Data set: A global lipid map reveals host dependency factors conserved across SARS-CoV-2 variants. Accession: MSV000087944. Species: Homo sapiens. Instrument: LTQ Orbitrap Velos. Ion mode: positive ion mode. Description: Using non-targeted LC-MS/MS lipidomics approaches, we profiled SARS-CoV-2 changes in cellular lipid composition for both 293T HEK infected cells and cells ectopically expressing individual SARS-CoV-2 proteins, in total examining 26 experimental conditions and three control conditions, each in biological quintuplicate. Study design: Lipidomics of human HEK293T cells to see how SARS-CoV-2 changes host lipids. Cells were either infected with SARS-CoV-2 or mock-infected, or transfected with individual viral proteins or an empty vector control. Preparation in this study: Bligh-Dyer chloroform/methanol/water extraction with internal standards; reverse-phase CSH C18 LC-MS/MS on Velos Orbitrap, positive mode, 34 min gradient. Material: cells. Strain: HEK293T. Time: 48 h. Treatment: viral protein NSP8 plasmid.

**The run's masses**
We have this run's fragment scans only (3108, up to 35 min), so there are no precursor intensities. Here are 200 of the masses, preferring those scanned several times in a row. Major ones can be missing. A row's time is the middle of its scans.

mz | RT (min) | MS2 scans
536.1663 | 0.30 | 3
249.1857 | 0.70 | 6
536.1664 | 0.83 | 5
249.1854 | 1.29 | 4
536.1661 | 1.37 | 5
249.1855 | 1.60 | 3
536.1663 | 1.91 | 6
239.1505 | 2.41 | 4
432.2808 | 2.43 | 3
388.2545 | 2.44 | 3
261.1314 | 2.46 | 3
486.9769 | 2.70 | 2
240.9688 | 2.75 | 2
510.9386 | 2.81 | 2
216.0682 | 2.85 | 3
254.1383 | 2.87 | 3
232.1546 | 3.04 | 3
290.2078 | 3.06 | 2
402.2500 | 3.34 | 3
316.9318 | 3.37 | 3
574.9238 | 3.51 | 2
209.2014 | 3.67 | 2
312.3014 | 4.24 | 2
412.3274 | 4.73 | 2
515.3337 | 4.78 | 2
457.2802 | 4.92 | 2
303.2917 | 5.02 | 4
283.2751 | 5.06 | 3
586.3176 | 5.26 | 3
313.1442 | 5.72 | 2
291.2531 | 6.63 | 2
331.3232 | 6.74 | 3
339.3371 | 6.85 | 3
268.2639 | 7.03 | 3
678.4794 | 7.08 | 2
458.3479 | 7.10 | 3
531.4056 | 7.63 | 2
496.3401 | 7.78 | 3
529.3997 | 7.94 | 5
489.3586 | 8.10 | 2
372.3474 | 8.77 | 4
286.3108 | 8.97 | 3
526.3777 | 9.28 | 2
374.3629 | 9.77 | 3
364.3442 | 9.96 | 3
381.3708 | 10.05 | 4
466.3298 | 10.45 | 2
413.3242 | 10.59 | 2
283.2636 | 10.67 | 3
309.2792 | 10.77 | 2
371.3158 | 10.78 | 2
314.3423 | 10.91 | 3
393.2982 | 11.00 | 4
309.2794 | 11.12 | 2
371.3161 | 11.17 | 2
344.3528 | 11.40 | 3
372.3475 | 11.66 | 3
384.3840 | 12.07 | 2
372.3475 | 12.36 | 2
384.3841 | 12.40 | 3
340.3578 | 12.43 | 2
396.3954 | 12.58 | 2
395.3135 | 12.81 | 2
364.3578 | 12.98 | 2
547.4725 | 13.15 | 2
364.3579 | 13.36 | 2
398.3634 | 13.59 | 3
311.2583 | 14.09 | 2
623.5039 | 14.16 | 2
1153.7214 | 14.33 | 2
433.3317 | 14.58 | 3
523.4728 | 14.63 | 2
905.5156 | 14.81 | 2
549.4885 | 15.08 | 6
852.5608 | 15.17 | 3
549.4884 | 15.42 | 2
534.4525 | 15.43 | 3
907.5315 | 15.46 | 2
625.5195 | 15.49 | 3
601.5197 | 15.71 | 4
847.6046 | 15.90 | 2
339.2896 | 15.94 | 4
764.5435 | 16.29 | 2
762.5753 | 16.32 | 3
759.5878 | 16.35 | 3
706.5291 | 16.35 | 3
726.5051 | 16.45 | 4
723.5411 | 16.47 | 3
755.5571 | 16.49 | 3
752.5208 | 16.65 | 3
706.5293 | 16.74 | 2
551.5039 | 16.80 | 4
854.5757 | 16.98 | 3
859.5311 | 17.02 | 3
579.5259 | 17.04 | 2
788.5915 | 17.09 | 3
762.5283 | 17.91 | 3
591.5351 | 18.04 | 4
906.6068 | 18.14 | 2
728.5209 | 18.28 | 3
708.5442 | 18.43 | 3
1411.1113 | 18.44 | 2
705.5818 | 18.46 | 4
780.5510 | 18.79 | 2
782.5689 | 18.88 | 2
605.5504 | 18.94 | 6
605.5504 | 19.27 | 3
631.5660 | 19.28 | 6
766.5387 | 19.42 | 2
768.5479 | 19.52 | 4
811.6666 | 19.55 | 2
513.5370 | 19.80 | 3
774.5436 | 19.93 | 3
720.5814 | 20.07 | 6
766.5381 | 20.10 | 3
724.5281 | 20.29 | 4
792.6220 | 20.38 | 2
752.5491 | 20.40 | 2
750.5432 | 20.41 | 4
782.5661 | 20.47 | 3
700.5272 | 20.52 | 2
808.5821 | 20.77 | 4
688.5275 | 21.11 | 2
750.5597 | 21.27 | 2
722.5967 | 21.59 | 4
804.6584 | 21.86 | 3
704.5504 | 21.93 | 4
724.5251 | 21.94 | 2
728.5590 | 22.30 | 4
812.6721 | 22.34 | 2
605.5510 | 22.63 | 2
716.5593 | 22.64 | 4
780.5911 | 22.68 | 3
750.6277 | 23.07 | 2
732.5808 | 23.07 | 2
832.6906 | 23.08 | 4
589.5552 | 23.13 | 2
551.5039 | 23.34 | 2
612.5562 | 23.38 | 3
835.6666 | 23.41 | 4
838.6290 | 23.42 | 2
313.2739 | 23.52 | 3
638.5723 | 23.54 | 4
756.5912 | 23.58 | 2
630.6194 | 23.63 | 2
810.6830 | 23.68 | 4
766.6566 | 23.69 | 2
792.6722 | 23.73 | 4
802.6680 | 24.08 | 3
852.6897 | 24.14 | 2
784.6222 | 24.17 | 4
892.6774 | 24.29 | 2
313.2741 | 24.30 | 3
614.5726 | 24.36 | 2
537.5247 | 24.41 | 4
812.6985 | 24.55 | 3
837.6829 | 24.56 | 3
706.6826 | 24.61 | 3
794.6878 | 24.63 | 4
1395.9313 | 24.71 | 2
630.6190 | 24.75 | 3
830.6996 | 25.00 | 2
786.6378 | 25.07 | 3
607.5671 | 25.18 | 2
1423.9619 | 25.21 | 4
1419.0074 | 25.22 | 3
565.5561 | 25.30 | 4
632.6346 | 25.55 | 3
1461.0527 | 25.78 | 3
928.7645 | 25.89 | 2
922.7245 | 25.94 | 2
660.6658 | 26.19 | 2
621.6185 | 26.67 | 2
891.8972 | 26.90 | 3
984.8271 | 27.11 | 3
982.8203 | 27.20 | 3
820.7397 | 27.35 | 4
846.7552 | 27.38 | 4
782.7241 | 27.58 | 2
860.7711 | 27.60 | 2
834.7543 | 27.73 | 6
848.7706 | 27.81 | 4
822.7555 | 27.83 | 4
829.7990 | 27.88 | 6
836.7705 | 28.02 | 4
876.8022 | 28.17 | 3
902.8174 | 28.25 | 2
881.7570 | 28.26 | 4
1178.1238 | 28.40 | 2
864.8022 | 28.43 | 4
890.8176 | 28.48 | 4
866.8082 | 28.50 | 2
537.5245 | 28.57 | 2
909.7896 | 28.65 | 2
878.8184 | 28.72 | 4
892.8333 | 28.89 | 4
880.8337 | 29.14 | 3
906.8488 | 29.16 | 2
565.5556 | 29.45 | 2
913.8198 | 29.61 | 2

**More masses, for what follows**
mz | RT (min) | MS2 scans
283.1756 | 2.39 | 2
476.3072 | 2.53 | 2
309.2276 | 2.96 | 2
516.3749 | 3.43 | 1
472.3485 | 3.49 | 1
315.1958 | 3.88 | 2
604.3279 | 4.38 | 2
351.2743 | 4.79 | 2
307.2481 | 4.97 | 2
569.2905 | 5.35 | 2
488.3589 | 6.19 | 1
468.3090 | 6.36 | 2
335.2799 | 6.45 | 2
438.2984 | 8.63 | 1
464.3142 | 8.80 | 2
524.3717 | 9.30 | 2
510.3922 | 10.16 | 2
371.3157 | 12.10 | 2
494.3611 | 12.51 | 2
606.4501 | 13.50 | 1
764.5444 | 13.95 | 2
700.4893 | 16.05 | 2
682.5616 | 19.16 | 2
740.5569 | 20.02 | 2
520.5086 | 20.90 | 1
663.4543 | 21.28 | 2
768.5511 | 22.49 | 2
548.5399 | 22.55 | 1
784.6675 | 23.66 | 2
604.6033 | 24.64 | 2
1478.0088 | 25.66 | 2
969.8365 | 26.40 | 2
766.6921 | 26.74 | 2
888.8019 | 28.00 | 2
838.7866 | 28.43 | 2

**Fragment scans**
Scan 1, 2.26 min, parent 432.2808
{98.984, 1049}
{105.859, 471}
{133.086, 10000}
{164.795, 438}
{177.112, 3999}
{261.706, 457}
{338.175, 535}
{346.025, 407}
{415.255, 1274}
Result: [M+NH4]+ of C18H38O10, probably Nonaethylene glycol, OCCOCCOCCOCCOCCOCCOCCOCCOCCO. (p = 0.89). Likely class: Organooxygen compounds.
Ranked candidates for C18H38O10 [M+NH4]+:
- Nonaethylene glycol, OCCOCCOCCOCCOCCOCCOCCOCCOCCO (89%)
- other (11%)
Peak formulas, by exact mass:
- m/z 133.086 C6H13O3+ from *CCOCCOCCO
- m/z 177.112 C8H17O4+ from *CCOCCOCCOCCO
- m/z 415.255 C18H39O10+ loss of NH3

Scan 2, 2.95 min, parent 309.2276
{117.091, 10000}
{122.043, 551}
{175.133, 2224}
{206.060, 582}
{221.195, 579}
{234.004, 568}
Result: [M+H]+ of C15H32O6; best candidate, uncertain: PPG (5), CC(O)COC(C)COC(C)COC(C)COC(C)CO. (p = 0.57). Likely class: Organooxygen compounds.
Ranked candidates for C15H32O6 [M+H]+:
- PPG (5), CC(O)COC(C)COC(C)COC(C)COC(C)CO (57%)
- CC(O)COC(C)COCC(C)OCC(C)OCC(C)O (6%)
- CC(O)COCC(C)OC(C)COCC(C)OC(C)CO (6%)
- other (31%)
Peak formulas, by exact mass:
- m/z 117.091 C6H13O2+ loss of C9H20O4
- m/z 175.133 C9H19O3+ loss of C6H14O3

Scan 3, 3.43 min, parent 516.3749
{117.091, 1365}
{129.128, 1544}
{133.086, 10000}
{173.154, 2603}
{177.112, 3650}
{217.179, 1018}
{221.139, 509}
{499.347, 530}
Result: [M+NH4]+ of C24H50O10; best candidate, uncertain: CCCCCCOCCOCCOCCOCCOCCOCCOCCOCCOCCO. (p = 0.62). Likely class: Organooxygen compounds.
Ranked candidates for C24H50O10 [M+NH4]+:
- CCCCCCOCCOCCOCCOCCOCCOCCOCCOCCOCCO (62%)
- CCC(C)CCOCCOCCOCCOCCOCCOCCOCCOCCOCCO (in silico) (3%)
- other (35%)
Peak formulas, by exact mass:
- m/z 117.091 C6H13O2+
- m/z 129.128 C8H17O+
- m/z 133.086 C6H13O3+
- m/z 173.154 C10H21O2+
- m/z 177.112 C8H17O4+
- m/z 221.139 C10H21O5+
- m/z 499.347 C24H51O10+ loss of NH3

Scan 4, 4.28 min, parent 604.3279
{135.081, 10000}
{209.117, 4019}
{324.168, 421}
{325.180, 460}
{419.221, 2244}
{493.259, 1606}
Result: [M+NH4]+ of C36H42O7, probably CC(C)(c1ccc(O)cc1)c1ccc(OCC(O)COc2ccc(C(C)(C)c3ccc(OCC(O)CO)cc3)cc2)cc1. (p = 0.74). Likely class: Benzene and substituted derivatives.
Ranked candidates for C36H42O7 [M+NH4]+:
- CC(C)(c1ccc(O)cc1)c1ccc(OCC(O)COc2ccc(C(C)(C)c3ccc(OCC(O)CO)cc3)cc2)cc1 (74%)
- CC(C)(c1ccc(OCC(O)CO)cc1)c1ccc(Oc2ccc(C(C)(C)c3ccc(OCC(O)CO)cc3)cc2)cc1 (4%)
- other (22%)
Peak formulas, by exact mass:
- m/z 135.081 C9H11O+ from *C(C)(C)c1ccc(O)cc1
- m/z 209.117 C12H17O3+ from *C(C)(C)c1ccc(OCC(O)CO)cc1
- m/z 325.180 C21H25O3+
- m/z 419.221 C27H31O4+ loss of C9H15NO3
- m/z 493.259 C30H37O6+ loss of C6H9NO

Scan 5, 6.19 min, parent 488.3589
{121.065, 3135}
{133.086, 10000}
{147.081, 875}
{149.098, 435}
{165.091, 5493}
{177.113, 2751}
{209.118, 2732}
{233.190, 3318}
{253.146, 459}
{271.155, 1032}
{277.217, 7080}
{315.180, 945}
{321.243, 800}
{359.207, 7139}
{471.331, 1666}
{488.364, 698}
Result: [M+NH4]+ of C26H46O7, probably CC(C)(C)CC(C)(C)c1ccc(OCCOCCOCCOCCOCCOCCO)cc1. (p = 0.73). Likely class: Benzene and substituted derivatives.
Ranked candidates for C26H46O7 [M+NH4]+:
- CC(C)(C)CC(C)(C)c1ccc(OCCOCCOCCOCCOCCOCCO)cc1 (73%)
- other (27%)
Peak formulas, by exact mass:
- m/z 121.065 C8H9O+
- m/z 147.081 C10H11O+
- m/z 165.091 C10H13O2+
- m/z 209.118 C12H17O3+
- m/z 233.190 C16H25O+ from *CCOc1ccc(C(C)(C)CC(C)(C)C)cc1
- m/z 271.155 C14H23O5+
- m/z 315.180 C16H27O6+ loss of C10H23NO
- m/z 359.207 C18H31O7+ from *c1ccc(OCCOCCOCCOCCOCCOCCO)cc1
- m/z 471.331 C26H47O7+ loss of NH3
- m/z 488.364 C26H50NO7+ precursor

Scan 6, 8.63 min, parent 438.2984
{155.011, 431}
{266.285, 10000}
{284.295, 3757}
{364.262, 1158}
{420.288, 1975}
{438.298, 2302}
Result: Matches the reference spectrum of LPE O-16:1: C21H44NO6P, ion [M+H]+. Double-bond position and branching are not determined. Belongs to ether lysophosphatidylethanolamine.
Peak formulas, by exact mass:
- m/z 155.011 C3H8O5P+
- m/z 266.285 C18H36N+ loss of C3H9O6P
- m/z 284.295 C18H38NO+ loss of C3H7O5P
- m/z 364.262 C18H39NO4P+ loss of C3H6O2
- m/z 420.288 C21H43NO5P+ loss of H2O
- m/z 438.298 C21H45NO6P+ precursor

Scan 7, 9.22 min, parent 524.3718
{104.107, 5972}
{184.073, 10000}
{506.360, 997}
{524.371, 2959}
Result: Level 3: LPC 18:0 | C26H54NO7P | [M+H]+.
Peak formulas, by exact mass:
- m/z 104.107 C5H14NO+
- m/z 184.073 C5H15NO4P+
- m/z 506.360 C26H53NO6P+ loss of H2O
- m/z 524.371 C26H55NO7P+ precursor

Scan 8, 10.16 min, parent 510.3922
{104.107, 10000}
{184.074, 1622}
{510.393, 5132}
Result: Likely the lipid LPC O-18:0 (C26H56NO6P, [M+H]+). (p = 0.75).
Peak formulas, by exact mass:
- m/z 104.107 C5H14NO+
- m/z 184.074 C5H15NO4P+
- m/z 510.393 C26H57NO6P+ precursor

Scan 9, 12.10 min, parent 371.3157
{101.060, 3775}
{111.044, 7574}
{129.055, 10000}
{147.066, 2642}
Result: [M+H]+ of C22H42O4, probably Di(2-ethylhexyl) adipate, CCCCC(CC)COC(=O)CCCCC(=O)OCC(CC)CCCC. (p = 0.75). Likely class: Fatty Acyls.
Ranked candidates for C22H42O4 [M+H]+:
- Di(2-ethylhexyl) adipate, CCCCC(CC)COC(=O)CCCCC(=O)OCC(CC)CCCC (75%)
- Dioctyl adipate, CCCCCCCCOC(=O)CCCCC(=O)OCCCCCCCC (7%)
- other (18%)
Peak formulas, by exact mass:
- m/z 101.060 C5H9O2+
- m/z 111.044 C6H7O2+
- m/z 129.055 C6H9O3+
- m/z 147.066 C6H11O4+

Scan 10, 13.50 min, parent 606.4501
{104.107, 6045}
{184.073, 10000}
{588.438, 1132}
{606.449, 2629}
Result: Level 3: LPC 24:1 | C32H64NO7P | [M+H]+.
Peak formulas, by exact mass:
- m/z 104.107 C5H14NO+
- m/z 184.073 C5H15NO4P+
- m/z 588.438 C32H63NO6P+ loss of H2O
- m/z 606.449 C32H65NO7P+ precursor

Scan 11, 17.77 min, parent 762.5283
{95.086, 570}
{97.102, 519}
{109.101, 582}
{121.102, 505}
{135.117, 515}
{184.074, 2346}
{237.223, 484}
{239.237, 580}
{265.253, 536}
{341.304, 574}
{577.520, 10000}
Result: Level 3: PS 34:1 | C40H76NO10P | [M+H]+.
Peak formulas, by exact mass:
- m/z 95.086 C7H11+
- m/z 97.102 C7H13+
- m/z 109.101 C8H13+
- m/z 121.102 C9H13+
- m/z 135.117 C10H15+
- m/z 239.237 C16H31O+
- m/z 265.253 C18H33O+
- m/z 341.304 C21H41O3+
- m/z 577.520 C37H69O4+ loss of C3H8NO6P

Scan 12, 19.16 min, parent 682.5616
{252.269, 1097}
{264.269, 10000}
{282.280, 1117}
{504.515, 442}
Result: Likely the lipid HexCer 34:1;O2 (C40H77NO8, [M+H-H2O]+). (p = 0.81).
Peak formulas, by exact mass:
- m/z 252.269 C17H34N+
- m/z 264.269 C18H34N+
- m/z 282.280 C18H36NO+
- m/z 504.515 C34H66NO+ loss of C6H10O6

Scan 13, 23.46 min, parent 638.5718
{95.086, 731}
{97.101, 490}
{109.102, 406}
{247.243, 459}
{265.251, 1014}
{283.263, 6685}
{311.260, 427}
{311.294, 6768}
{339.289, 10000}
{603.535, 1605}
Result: DG 18:1_18:1, C39H72O5, [M+NH4]+; diacylglycerol by its class-specific fragments.
Peak formulas, by exact mass:
- m/z 95.086 C7H11+
- m/z 97.101 C7H13+
- m/z 109.102 C8H13+
- m/z 283.263 C18H35O2+
- m/z 311.294 C20H39O2+
- m/z 339.289 C21H39O3+
- m/z 603.535 C39H71O4+ loss of H2O + NH3

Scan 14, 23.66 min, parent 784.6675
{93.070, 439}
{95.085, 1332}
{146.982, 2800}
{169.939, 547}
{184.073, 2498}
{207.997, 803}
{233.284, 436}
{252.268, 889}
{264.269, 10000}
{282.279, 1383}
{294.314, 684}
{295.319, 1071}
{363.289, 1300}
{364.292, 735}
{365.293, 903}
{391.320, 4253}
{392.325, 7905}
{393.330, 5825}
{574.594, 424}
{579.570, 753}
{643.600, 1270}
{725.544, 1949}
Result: Lipid: HexCer 18:1;O2/22:0 (C46H89NO8, [M+H]+).
Peak formulas, by exact mass:
- m/z 93.070 C7H9+
- m/z 95.085 C7H11+
- m/z 252.268 C17H34N+
- m/z 264.269 C18H34N+
- m/z 282.279 C18H36NO+
- m/z 363.289 C23H39O3+
- m/z 391.320 C25H43O3+
- m/z 574.594 C39H76NO+
- m/z 579.570 C38H75O3+

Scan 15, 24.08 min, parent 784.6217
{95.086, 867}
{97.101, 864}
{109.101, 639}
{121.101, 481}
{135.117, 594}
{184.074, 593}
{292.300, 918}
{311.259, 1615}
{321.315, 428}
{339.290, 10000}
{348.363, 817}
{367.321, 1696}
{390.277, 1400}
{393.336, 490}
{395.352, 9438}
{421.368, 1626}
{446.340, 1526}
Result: Lipid PE O-40:3 (C45H86NO7P, [M+H]+); chains and positions are not fixed. (p = 0.99).
Peak formulas, by exact mass:
- m/z 95.086 C7H11+
- m/z 97.101 C7H13+
- m/z 109.101 C8H13+
- m/z 121.101 C9H13+
- m/z 135.117 C10H15+
- m/z 184.074 C5H15NO4P+
- m/z 292.300 C20H38N+
- m/z 311.259 C19H35O3+
- m/z 321.315 C22H41O+
- m/z 339.290 C21H39O3+
- m/z 348.363 C24H46N+
- m/z 367.321 C23H43O3+
- m/z 390.277 C20H41NO4P+
- m/z 393.336 C25H45O3+
- m/z 395.352 C25H47O3+
- m/z 421.368 C27H49O3+
- m/z 446.340 C24H49NO4P+

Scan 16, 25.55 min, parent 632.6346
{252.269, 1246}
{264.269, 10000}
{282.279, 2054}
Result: The fragments point to ceramide: Cer 18:1;O2/24:0, C42H83NO3, [M+H-H2O]+.
Peak formulas, by exact mass:
- m/z 252.269 C17H34N+
- m/z 264.269 C18H34N+
- m/z 282.279 C18H36NO+

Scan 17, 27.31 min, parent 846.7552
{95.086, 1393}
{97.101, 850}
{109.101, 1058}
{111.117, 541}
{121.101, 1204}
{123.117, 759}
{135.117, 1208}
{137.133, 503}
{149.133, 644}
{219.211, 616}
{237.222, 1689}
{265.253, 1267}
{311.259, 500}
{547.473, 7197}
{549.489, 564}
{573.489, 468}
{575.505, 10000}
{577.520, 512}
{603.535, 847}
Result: triacylglycerol; TG 50:3; C53H96O6; [M+NH4]+. Only the total of carbons and double bonds is known.
Peak formulas, by exact mass:
- m/z 95.086 C7H11+
- m/z 97.101 C7H13+
- m/z 109.101 C8H13+
- m/z 111.117 C8H15+
- m/z 121.101 C9H13+
- m/z 123.117 C9H15+
- m/z 135.117 C10H15+
- m/z 137.133 C10H17+
- m/z 149.133 C11H17+
- m/z 219.211 C16H27+
- m/z 237.222 C16H29O+
- m/z 265.253 C18H33O+
- m/z 311.259 C19H35O3+
- m/z 547.473 C35H63O4+
- m/z 549.489 C35H65O4+
- m/z 573.489 C37H65O4+
- m/z 575.505 C37H67O4+
- m/z 577.520 C37H69O4+
- m/z 603.535 C39H71O4+

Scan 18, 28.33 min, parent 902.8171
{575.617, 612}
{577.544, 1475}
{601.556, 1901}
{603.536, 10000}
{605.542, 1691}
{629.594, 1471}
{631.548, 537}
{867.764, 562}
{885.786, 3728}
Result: [M+NH4]+ of TG 54:3, C57H104O6 (rule-based lipid annotation).
Peak formulas, by exact mass:
- m/z 601.556 C40H73O3+
- m/z 603.536 C39H71O4+

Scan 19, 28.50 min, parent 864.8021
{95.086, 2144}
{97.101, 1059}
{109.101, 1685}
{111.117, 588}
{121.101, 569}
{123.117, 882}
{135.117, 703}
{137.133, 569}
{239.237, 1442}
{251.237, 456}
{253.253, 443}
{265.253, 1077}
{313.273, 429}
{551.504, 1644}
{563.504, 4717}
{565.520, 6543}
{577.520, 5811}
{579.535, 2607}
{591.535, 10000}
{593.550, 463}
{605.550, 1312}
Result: [M+NH4]+ of TG 51:1, C54H102O6 (rule-based lipid annotation). Sum composition; the individual chains are not resolved.
Peak formulas, by exact mass:
- m/z 95.086 C7H11+
- m/z 97.101 C7H13+
- m/z 109.101 C8H13+
- m/z 111.117 C8H15+
- m/z 121.101 C9H13+
- m/z 123.117 C9H15+
- m/z 135.117 C10H15+
- m/z 137.133 C10H17+
- m/z 239.237 C16H31O+
- m/z 251.237 C17H31O+
- m/z 253.253 C17H33O+
- m/z 265.253 C18H33O+
- m/z 313.273 C19H37O3+
- m/z 551.504 C35H67O4+
- m/z 563.504 C36H67O4+
- m/z 565.520 C36H69O4+
- m/z 577.520 C37H69O4+
- m/z 579.535 C37H71O4+
- m/z 591.535 C38H71O4+
- m/z 593.550 C38H73O4+
- m/z 605.550 C39H73O4+

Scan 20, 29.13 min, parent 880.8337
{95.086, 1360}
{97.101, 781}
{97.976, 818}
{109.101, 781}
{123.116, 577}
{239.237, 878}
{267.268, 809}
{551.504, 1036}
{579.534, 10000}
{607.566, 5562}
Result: Lipid: TG 52:0 (C55H106O6, [M+NH4]+).
Peak formulas, by exact mass:
- m/z 95.086 C7H11+
- m/z 97.101 C7H13+
- m/z 109.101 C8H13+
- m/z 123.116 C9H15+
- m/z 239.237 C16H31O+
- m/z 267.268 C18H35O+
- m/z 551.504 C35H67O4+
- m/z 579.534 C37H71O4+
- m/z 607.566 C39H75O4+

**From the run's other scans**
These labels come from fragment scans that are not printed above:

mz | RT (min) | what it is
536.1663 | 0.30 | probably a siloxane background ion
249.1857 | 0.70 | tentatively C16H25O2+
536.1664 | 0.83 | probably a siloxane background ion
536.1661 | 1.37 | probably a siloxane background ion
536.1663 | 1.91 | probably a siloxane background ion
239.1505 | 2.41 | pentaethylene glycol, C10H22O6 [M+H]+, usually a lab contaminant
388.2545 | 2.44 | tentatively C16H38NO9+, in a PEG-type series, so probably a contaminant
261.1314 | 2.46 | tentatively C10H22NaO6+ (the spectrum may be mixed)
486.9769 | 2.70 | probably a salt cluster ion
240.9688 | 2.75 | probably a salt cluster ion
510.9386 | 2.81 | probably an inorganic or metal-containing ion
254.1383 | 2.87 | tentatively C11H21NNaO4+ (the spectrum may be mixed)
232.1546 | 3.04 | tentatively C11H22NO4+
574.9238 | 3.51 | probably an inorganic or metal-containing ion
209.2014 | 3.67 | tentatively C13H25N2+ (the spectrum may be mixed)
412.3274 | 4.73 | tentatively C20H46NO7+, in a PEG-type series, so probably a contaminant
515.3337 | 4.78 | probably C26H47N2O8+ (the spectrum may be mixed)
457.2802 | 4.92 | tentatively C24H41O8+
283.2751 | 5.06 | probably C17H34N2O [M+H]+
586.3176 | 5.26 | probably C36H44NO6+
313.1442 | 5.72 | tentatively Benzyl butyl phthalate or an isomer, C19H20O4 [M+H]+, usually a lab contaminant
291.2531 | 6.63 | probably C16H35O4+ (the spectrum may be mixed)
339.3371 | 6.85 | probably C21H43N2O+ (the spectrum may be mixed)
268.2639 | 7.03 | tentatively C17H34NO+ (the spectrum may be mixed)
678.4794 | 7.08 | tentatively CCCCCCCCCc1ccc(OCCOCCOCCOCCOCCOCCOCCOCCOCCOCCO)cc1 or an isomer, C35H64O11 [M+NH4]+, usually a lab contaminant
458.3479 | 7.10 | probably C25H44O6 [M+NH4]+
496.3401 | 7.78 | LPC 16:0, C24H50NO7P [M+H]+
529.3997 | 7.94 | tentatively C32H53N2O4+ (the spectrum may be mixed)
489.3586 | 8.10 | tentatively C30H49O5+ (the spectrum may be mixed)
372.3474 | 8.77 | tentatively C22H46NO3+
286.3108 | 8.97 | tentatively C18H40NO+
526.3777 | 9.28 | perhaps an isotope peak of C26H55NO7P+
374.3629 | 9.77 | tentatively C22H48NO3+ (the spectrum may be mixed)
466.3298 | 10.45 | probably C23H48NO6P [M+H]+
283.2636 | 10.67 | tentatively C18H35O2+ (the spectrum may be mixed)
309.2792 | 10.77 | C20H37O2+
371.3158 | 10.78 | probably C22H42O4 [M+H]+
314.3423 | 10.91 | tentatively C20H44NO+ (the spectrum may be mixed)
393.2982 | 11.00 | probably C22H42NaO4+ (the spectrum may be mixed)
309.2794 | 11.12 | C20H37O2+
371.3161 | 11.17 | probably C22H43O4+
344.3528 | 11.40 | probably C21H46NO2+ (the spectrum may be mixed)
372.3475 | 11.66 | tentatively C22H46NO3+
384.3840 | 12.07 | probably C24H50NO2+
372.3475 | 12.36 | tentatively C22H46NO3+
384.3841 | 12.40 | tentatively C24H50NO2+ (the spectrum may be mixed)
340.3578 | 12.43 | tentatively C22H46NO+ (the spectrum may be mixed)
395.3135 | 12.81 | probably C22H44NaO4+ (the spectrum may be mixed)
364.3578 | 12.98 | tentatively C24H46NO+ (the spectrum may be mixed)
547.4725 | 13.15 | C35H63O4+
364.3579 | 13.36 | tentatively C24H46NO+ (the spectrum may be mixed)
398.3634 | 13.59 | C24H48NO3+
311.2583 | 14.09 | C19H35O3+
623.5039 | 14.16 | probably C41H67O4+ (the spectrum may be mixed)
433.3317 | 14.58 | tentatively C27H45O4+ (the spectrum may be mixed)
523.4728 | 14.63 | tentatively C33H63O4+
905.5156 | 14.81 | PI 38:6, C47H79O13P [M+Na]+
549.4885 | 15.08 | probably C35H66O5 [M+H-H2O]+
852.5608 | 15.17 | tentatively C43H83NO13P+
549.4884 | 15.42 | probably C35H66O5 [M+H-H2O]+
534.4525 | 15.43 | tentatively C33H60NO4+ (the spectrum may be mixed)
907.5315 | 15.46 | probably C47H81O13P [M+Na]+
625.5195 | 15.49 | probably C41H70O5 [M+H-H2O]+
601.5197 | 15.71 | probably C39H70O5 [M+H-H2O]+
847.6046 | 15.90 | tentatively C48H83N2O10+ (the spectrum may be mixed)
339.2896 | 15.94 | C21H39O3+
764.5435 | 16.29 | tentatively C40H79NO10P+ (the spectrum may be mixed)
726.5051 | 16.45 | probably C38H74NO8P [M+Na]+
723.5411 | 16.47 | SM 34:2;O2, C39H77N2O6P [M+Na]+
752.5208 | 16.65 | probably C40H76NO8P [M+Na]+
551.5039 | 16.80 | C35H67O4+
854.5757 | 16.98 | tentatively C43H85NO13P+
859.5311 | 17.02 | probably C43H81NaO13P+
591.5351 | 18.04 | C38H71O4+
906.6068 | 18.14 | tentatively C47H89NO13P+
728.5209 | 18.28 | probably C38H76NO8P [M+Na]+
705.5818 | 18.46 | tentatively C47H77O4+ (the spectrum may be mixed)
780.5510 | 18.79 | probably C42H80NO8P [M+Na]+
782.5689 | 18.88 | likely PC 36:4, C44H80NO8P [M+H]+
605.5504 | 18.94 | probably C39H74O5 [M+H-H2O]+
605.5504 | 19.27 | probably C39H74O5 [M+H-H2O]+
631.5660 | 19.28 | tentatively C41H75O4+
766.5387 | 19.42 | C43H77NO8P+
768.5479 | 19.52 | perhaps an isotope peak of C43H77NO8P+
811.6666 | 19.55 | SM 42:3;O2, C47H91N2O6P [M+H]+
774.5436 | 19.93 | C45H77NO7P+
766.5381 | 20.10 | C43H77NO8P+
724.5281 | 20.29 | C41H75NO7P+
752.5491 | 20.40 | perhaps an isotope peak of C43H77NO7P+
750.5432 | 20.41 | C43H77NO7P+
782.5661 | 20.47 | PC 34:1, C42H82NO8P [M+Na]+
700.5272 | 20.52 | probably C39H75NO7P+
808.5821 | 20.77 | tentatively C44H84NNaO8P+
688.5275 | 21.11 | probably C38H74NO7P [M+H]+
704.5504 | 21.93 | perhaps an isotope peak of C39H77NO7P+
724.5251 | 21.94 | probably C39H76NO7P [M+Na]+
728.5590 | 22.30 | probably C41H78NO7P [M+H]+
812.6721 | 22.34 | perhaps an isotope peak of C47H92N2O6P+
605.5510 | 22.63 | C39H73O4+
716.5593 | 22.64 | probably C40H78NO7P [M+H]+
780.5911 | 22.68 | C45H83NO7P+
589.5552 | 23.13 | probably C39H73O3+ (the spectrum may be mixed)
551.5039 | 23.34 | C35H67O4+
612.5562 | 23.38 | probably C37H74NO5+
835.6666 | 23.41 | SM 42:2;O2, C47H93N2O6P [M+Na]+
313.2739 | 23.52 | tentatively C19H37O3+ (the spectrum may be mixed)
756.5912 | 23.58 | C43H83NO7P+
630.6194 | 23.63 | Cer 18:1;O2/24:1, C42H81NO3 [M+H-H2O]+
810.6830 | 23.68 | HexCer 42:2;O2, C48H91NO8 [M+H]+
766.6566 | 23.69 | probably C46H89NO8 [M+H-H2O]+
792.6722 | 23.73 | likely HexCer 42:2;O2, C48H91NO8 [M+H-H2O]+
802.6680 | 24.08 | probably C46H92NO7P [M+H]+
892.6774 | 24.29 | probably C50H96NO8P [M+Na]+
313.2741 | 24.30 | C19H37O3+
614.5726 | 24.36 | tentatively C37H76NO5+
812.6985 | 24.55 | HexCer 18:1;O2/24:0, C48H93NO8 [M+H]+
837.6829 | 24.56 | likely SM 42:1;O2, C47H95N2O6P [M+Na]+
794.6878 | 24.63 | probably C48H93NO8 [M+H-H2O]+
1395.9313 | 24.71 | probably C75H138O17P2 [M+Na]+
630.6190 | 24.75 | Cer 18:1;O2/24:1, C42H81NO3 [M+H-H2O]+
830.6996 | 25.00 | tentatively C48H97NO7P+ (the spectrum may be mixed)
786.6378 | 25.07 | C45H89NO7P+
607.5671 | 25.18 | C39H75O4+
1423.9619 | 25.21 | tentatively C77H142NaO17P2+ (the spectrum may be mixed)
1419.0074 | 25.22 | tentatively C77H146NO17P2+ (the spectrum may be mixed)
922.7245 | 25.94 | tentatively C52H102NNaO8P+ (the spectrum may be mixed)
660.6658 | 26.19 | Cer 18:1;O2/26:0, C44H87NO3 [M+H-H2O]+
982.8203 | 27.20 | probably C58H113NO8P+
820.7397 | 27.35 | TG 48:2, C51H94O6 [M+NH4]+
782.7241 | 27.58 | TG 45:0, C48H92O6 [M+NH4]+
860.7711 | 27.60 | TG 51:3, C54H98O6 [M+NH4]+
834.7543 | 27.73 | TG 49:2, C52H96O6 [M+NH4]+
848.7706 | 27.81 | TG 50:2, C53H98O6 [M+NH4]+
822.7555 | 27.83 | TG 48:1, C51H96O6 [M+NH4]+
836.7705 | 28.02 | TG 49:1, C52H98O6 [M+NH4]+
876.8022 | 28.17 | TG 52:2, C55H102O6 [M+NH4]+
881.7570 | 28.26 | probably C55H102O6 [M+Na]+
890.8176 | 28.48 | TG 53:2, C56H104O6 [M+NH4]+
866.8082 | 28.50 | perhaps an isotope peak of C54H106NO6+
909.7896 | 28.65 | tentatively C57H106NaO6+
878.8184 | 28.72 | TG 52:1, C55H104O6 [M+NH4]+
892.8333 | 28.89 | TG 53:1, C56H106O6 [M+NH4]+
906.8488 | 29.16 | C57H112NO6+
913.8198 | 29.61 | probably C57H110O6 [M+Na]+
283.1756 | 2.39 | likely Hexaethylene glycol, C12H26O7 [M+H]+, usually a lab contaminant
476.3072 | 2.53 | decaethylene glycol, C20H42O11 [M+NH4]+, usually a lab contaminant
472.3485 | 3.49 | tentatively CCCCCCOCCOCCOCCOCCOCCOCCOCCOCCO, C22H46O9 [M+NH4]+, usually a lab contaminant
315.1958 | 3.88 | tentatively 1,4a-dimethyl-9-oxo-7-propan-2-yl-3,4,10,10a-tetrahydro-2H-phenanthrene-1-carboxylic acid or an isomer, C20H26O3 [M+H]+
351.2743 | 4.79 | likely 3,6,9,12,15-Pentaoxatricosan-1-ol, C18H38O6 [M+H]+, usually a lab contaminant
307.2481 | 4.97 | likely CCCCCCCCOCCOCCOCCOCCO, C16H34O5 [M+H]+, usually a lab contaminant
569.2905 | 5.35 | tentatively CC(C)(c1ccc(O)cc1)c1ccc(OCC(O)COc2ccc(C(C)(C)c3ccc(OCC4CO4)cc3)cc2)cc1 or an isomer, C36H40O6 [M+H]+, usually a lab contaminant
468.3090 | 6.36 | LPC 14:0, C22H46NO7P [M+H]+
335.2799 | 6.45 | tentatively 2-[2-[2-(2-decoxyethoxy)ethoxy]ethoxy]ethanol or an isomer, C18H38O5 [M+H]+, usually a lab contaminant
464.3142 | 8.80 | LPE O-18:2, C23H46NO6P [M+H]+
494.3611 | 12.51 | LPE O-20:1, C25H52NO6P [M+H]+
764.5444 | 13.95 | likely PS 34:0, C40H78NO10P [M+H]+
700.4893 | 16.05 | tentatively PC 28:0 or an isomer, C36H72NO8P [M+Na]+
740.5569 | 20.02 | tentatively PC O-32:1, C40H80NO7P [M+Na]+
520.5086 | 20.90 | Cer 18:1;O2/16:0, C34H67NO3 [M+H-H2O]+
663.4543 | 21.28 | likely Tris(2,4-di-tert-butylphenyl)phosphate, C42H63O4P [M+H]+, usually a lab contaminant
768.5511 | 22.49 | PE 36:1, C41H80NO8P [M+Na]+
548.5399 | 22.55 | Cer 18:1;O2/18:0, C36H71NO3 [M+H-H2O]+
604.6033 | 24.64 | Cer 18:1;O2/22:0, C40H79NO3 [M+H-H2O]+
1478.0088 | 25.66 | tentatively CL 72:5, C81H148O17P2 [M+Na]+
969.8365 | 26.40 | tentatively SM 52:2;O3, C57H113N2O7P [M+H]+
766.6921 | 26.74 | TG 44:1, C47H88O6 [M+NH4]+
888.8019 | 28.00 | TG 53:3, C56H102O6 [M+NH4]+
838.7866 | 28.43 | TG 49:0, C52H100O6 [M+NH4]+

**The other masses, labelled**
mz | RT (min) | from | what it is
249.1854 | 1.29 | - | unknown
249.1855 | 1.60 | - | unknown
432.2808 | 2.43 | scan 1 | likely Nonaethylene glycol, C18H38O10 [M+NH4]+, usually a lab contaminant
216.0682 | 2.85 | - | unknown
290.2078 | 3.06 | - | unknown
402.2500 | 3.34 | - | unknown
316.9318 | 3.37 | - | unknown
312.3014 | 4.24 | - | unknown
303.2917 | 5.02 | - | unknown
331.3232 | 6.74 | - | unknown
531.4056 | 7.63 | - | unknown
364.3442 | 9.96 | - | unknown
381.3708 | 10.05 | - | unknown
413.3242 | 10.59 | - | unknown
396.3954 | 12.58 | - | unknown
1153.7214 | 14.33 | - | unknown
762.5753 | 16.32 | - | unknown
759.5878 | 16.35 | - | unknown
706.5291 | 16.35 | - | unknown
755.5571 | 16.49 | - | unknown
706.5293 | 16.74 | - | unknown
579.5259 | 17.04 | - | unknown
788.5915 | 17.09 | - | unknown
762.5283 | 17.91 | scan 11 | PS 34:1, C40H76NO10P [M+H]+
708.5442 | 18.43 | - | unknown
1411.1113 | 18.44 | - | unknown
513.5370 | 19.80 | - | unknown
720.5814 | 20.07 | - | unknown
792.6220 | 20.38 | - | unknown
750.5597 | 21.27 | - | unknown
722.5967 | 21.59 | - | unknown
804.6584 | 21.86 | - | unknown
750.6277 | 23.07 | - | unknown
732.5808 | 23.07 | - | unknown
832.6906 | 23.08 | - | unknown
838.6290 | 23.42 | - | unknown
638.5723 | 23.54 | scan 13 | DG 18:1_18:1, C39H72O5 [M+NH4]+
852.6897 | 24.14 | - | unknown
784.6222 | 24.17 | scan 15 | PE O-40:3, C45H86NO7P [M+H]+
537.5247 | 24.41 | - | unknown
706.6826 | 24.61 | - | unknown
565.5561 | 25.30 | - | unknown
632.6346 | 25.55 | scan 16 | Cer 18:1;O2/24:0, C42H83NO3 [M+H-H2O]+
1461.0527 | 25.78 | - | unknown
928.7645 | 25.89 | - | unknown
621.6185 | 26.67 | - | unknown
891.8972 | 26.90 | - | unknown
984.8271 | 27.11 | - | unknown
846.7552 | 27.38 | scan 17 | TG 50:3, C53H96O6 [M+NH4]+
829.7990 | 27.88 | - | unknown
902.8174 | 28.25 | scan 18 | TG 54:3, C57H104O6 [M+NH4]+
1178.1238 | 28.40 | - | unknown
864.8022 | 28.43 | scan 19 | TG 51:1, C54H102O6 [M+NH4]+
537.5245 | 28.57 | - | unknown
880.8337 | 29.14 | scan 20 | TG 52:0, C55H106O6 [M+NH4]+
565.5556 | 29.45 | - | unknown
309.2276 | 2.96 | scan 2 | tentatively PPG (5), C15H32O6 [M+H]+, usually a lab contaminant
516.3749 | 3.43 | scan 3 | tentatively CCCCCCOCCOCCOCCOCCOCCOCCOCCOCCOCCO, C24H50O10 [M+NH4]+, usually a lab contaminant
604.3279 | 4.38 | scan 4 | likely CC(C)(c1ccc(O)cc1)c1ccc(OCC(O)COc2ccc(C(C)(C)c3ccc(OCC(O)CO)cc3)cc2)cc1, C36H42O7 [M+NH4]+, usually a lab contaminant
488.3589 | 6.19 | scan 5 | likely CC(C)(C)CC(C)(C)c1ccc(OCCOCCOCCOCCOCCOCCO)cc1, C26H46O7 [M+NH4]+, usually a lab contaminant
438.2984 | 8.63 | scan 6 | putatively LPE O-16:1, C21H44NO6P [M+H]+
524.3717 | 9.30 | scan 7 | LPC 18:0, C26H54NO7P [M+H]+
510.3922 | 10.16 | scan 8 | likely LPC O-18:0, C26H56NO6P [M+H]+
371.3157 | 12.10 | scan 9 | likely Di(2-ethylhexyl) adipate, C22H42O4 [M+H]+, usually a lab contaminant
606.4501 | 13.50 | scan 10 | LPC 24:1, C32H64NO7P [M+H]+
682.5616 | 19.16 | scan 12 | likely HexCer 34:1;O2, C40H77NO8 [M+H-H2O]+
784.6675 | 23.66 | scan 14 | HexCer 18:1;O2/22:0, C46H89NO8 [M+H]+

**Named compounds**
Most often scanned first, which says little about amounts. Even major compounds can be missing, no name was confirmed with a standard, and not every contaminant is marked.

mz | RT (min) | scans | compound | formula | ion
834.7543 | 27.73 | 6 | TG 49:2 | C52H96O6 | [M+NH4]+
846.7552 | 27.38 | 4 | TG 50:3 | C53H96O6 | [M+NH4]+
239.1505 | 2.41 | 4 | pentaethylene glycol, usually a lab contaminant | C10H22O6 | [M+H]+
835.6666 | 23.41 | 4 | SM 42:2;O2 | C47H93N2O6P | [M+Na]+
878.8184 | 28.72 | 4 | TG 52:1 | C55H104O6 | [M+NH4]+
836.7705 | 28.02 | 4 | TG 49:1 | C52H98O6 | [M+NH4]+
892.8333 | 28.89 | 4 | TG 53:1 | C56H106O6 | [M+NH4]+
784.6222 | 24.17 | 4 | PE O-40:3 | C45H86NO7P | [M+H]+
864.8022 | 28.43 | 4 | TG 51:1 | C54H102O6 | [M+NH4]+
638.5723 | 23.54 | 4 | DG 18:1_18:1 | C39H72O5 | [M+NH4]+
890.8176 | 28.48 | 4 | TG 53:2 | C56H104O6 | [M+NH4]+
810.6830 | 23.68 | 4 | HexCer 42:2;O2 | C48H91NO8 | [M+H]+
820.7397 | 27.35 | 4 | TG 48:2 | C51H94O6 | [M+NH4]+
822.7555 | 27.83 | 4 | TG 48:1 | C51H96O6 | [M+NH4]+
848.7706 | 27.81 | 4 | TG 50:2 | C53H98O6 | [M+NH4]+
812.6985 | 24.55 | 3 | HexCer 18:1;O2/24:0 | C48H93NO8 | [M+H]+
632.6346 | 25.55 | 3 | Cer 18:1;O2/24:0 | C42H83NO3 | [M+H-H2O]+
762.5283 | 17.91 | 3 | PS 34:1 | C40H76NO10P | [M+H]+
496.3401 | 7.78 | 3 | LPC 16:0 | C24H50NO7P | [M+H]+
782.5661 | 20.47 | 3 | PC 34:1 | C42H82NO8P | [M+Na]+
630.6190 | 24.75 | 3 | Cer 18:1;O2/24:1 | C42H81NO3 | [M+H-H2O]+
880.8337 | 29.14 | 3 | TG 52:0 | C55H106O6 | [M+NH4]+
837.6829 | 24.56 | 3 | likely SM 42:1;O2 | C47H95N2O6P | [M+Na]+
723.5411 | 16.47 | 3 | SM 34:2;O2 | C39H77N2O6P | [M+Na]+
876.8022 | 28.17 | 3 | TG 52:2 | C55H102O6 | [M+NH4]+
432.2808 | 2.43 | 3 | likely Nonaethylene glycol, usually a lab contaminant | C18H38O10 | [M+NH4]+
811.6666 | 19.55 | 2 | SM 42:3;O2 | C47H91N2O6P | [M+H]+
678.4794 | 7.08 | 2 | tentatively CCCCCCCCCc1ccc(OCCOCCOCCOCCOCCOCCOCCOCCOCCOCCO)cc1 or an isomer, usually a lab contaminant | C35H64O11 | [M+NH4]+
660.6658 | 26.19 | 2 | Cer 18:1;O2/26:0 | C44H87NO3 | [M+H-H2O]+
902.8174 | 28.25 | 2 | TG 54:3 | C57H104O6 | [M+NH4]+
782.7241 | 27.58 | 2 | TG 45:0 | C48H92O6 | [M+NH4]+
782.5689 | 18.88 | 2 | likely PC 36:4 | C44H80NO8P | [M+H]+
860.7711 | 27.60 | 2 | TG 51:3 | C54H98O6 | [M+NH4]+
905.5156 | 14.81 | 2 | PI 38:6 | C47H79O13P | [M+Na]+
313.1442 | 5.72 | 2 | tentatively Benzyl butyl phthalate or an isomer, usually a lab contaminant | C19H20O4 | [M+H]+
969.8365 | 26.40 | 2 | tentatively SM 52:2;O3 | C57H113N2O7P | [M+H]+
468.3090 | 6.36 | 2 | LPC 14:0 | C22H46NO7P | [M+H]+
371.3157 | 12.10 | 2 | likely Di(2-ethylhexyl) adipate, usually a lab contaminant | C22H42O4 | [M+H]+
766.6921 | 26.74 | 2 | TG 44:1 | C47H88O6 | [M+NH4]+
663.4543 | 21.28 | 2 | likely Tris(2,4-di-tert-butylphenyl)phosphate, usually a lab contaminant | C42H63O4P | [M+H]+
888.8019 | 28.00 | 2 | TG 53:3 | C56H102O6 | [M+NH4]+
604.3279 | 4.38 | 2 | likely CC(C)(c1ccc(O)cc1)c1ccc(OCC(O)COc2ccc(C(C)(C)c3ccc(OCC(O)CO)cc3)cc2)cc1, usually a lab contaminant | C36H42O7 | [M+NH4]+
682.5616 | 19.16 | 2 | likely HexCer 34:1;O2 | C40H77NO8 | [M+H-H2O]+
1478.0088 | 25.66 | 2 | tentatively CL 72:5 | C81H148O17P2 | [M+Na]+
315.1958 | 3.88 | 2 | tentatively 1,4a-dimethyl-9-oxo-7-propan-2-yl-3,4,10,10a-tetrahydro-2H-phenanthrene-1-carboxylic acid or an isomer | C20H26O3 | [M+H]+
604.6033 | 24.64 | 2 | Cer 18:1;O2/22:0 | C40H79NO3 | [M+H-H2O]+
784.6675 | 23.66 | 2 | HexCer 18:1;O2/22:0 | C46H89NO8 | [M+H]+
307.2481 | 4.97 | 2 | likely CCCCCCCCOCCOCCOCCOCCO, usually a lab contaminant | C16H34O5 | [M+H]+
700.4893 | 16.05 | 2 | tentatively PC 28:0 or an isomer | C36H72NO8P | [M+Na]+
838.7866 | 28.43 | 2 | TG 49:0 | C52H100O6 | [M+NH4]+
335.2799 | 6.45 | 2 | tentatively 2-[2-[2-(2-decoxyethoxy)ethoxy]ethoxy]ethanol or an isomer, usually a lab contaminant | C18H38O5 | [M+H]+
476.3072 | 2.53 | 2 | decaethylene glycol, usually a lab contaminant | C20H42O11 | [M+NH4]+
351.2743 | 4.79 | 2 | likely 3,6,9,12,15-Pentaoxatricosan-1-ol, usually a lab contaminant | C18H38O6 | [M+H]+
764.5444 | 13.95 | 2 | likely PS 34:0 | C40H78NO10P | [M+H]+
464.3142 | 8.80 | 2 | LPE O-18:2 | C23H46NO6P | [M+H]+
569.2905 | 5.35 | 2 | tentatively CC(C)(c1ccc(O)cc1)c1ccc(OCC(O)COc2ccc(C(C)(C)c3ccc(OCC4CO4)cc3)cc2)cc1 or an isomer, usually a lab contaminant | C36H40O6 | [M+H]+
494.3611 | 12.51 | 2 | LPE O-20:1 | C25H52NO6P | [M+H]+
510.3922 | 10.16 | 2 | likely LPC O-18:0 | C26H56NO6P | [M+H]+
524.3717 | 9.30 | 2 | LPC 18:0 | C26H54NO7P | [M+H]+
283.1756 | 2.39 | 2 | likely Hexaethylene glycol, usually a lab contaminant | C12H26O7 | [M+H]+
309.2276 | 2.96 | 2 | tentatively PPG (5), usually a lab contaminant | C15H32O6 | [M+H]+
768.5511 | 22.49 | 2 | PE 36:1 | C41H80NO8P | [M+Na]+
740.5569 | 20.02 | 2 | tentatively PC O-32:1 | C40H80NO7P | [M+Na]+
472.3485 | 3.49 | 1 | tentatively CCCCCCOCCOCCOCCOCCOCCOCCOCCOCCO, usually a lab contaminant | C22H46O9 | [M+NH4]+
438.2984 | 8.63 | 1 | putatively LPE O-16:1 | C21H44NO6P | [M+H]+
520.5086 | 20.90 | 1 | Cer 18:1;O2/16:0 | C34H67NO3 | [M+H-H2O]+
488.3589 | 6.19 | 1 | likely CC(C)(C)CC(C)(C)c1ccc(OCCOCCOCCOCCOCCOCCO)cc1, usually a lab contaminant | C26H46O7 | [M+NH4]+
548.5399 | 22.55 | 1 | Cer 18:1;O2/18:0 | C36H71NO3 | [M+H-H2O]+
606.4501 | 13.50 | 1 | LPC 24:1 | C32H64NO7P | [M+H]+
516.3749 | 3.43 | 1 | tentatively CCCCCCOCCOCCOCCOCCOCCOCCOCCOCCOCCO, usually a lab contaminant | C24H50O10 | [M+NH4]+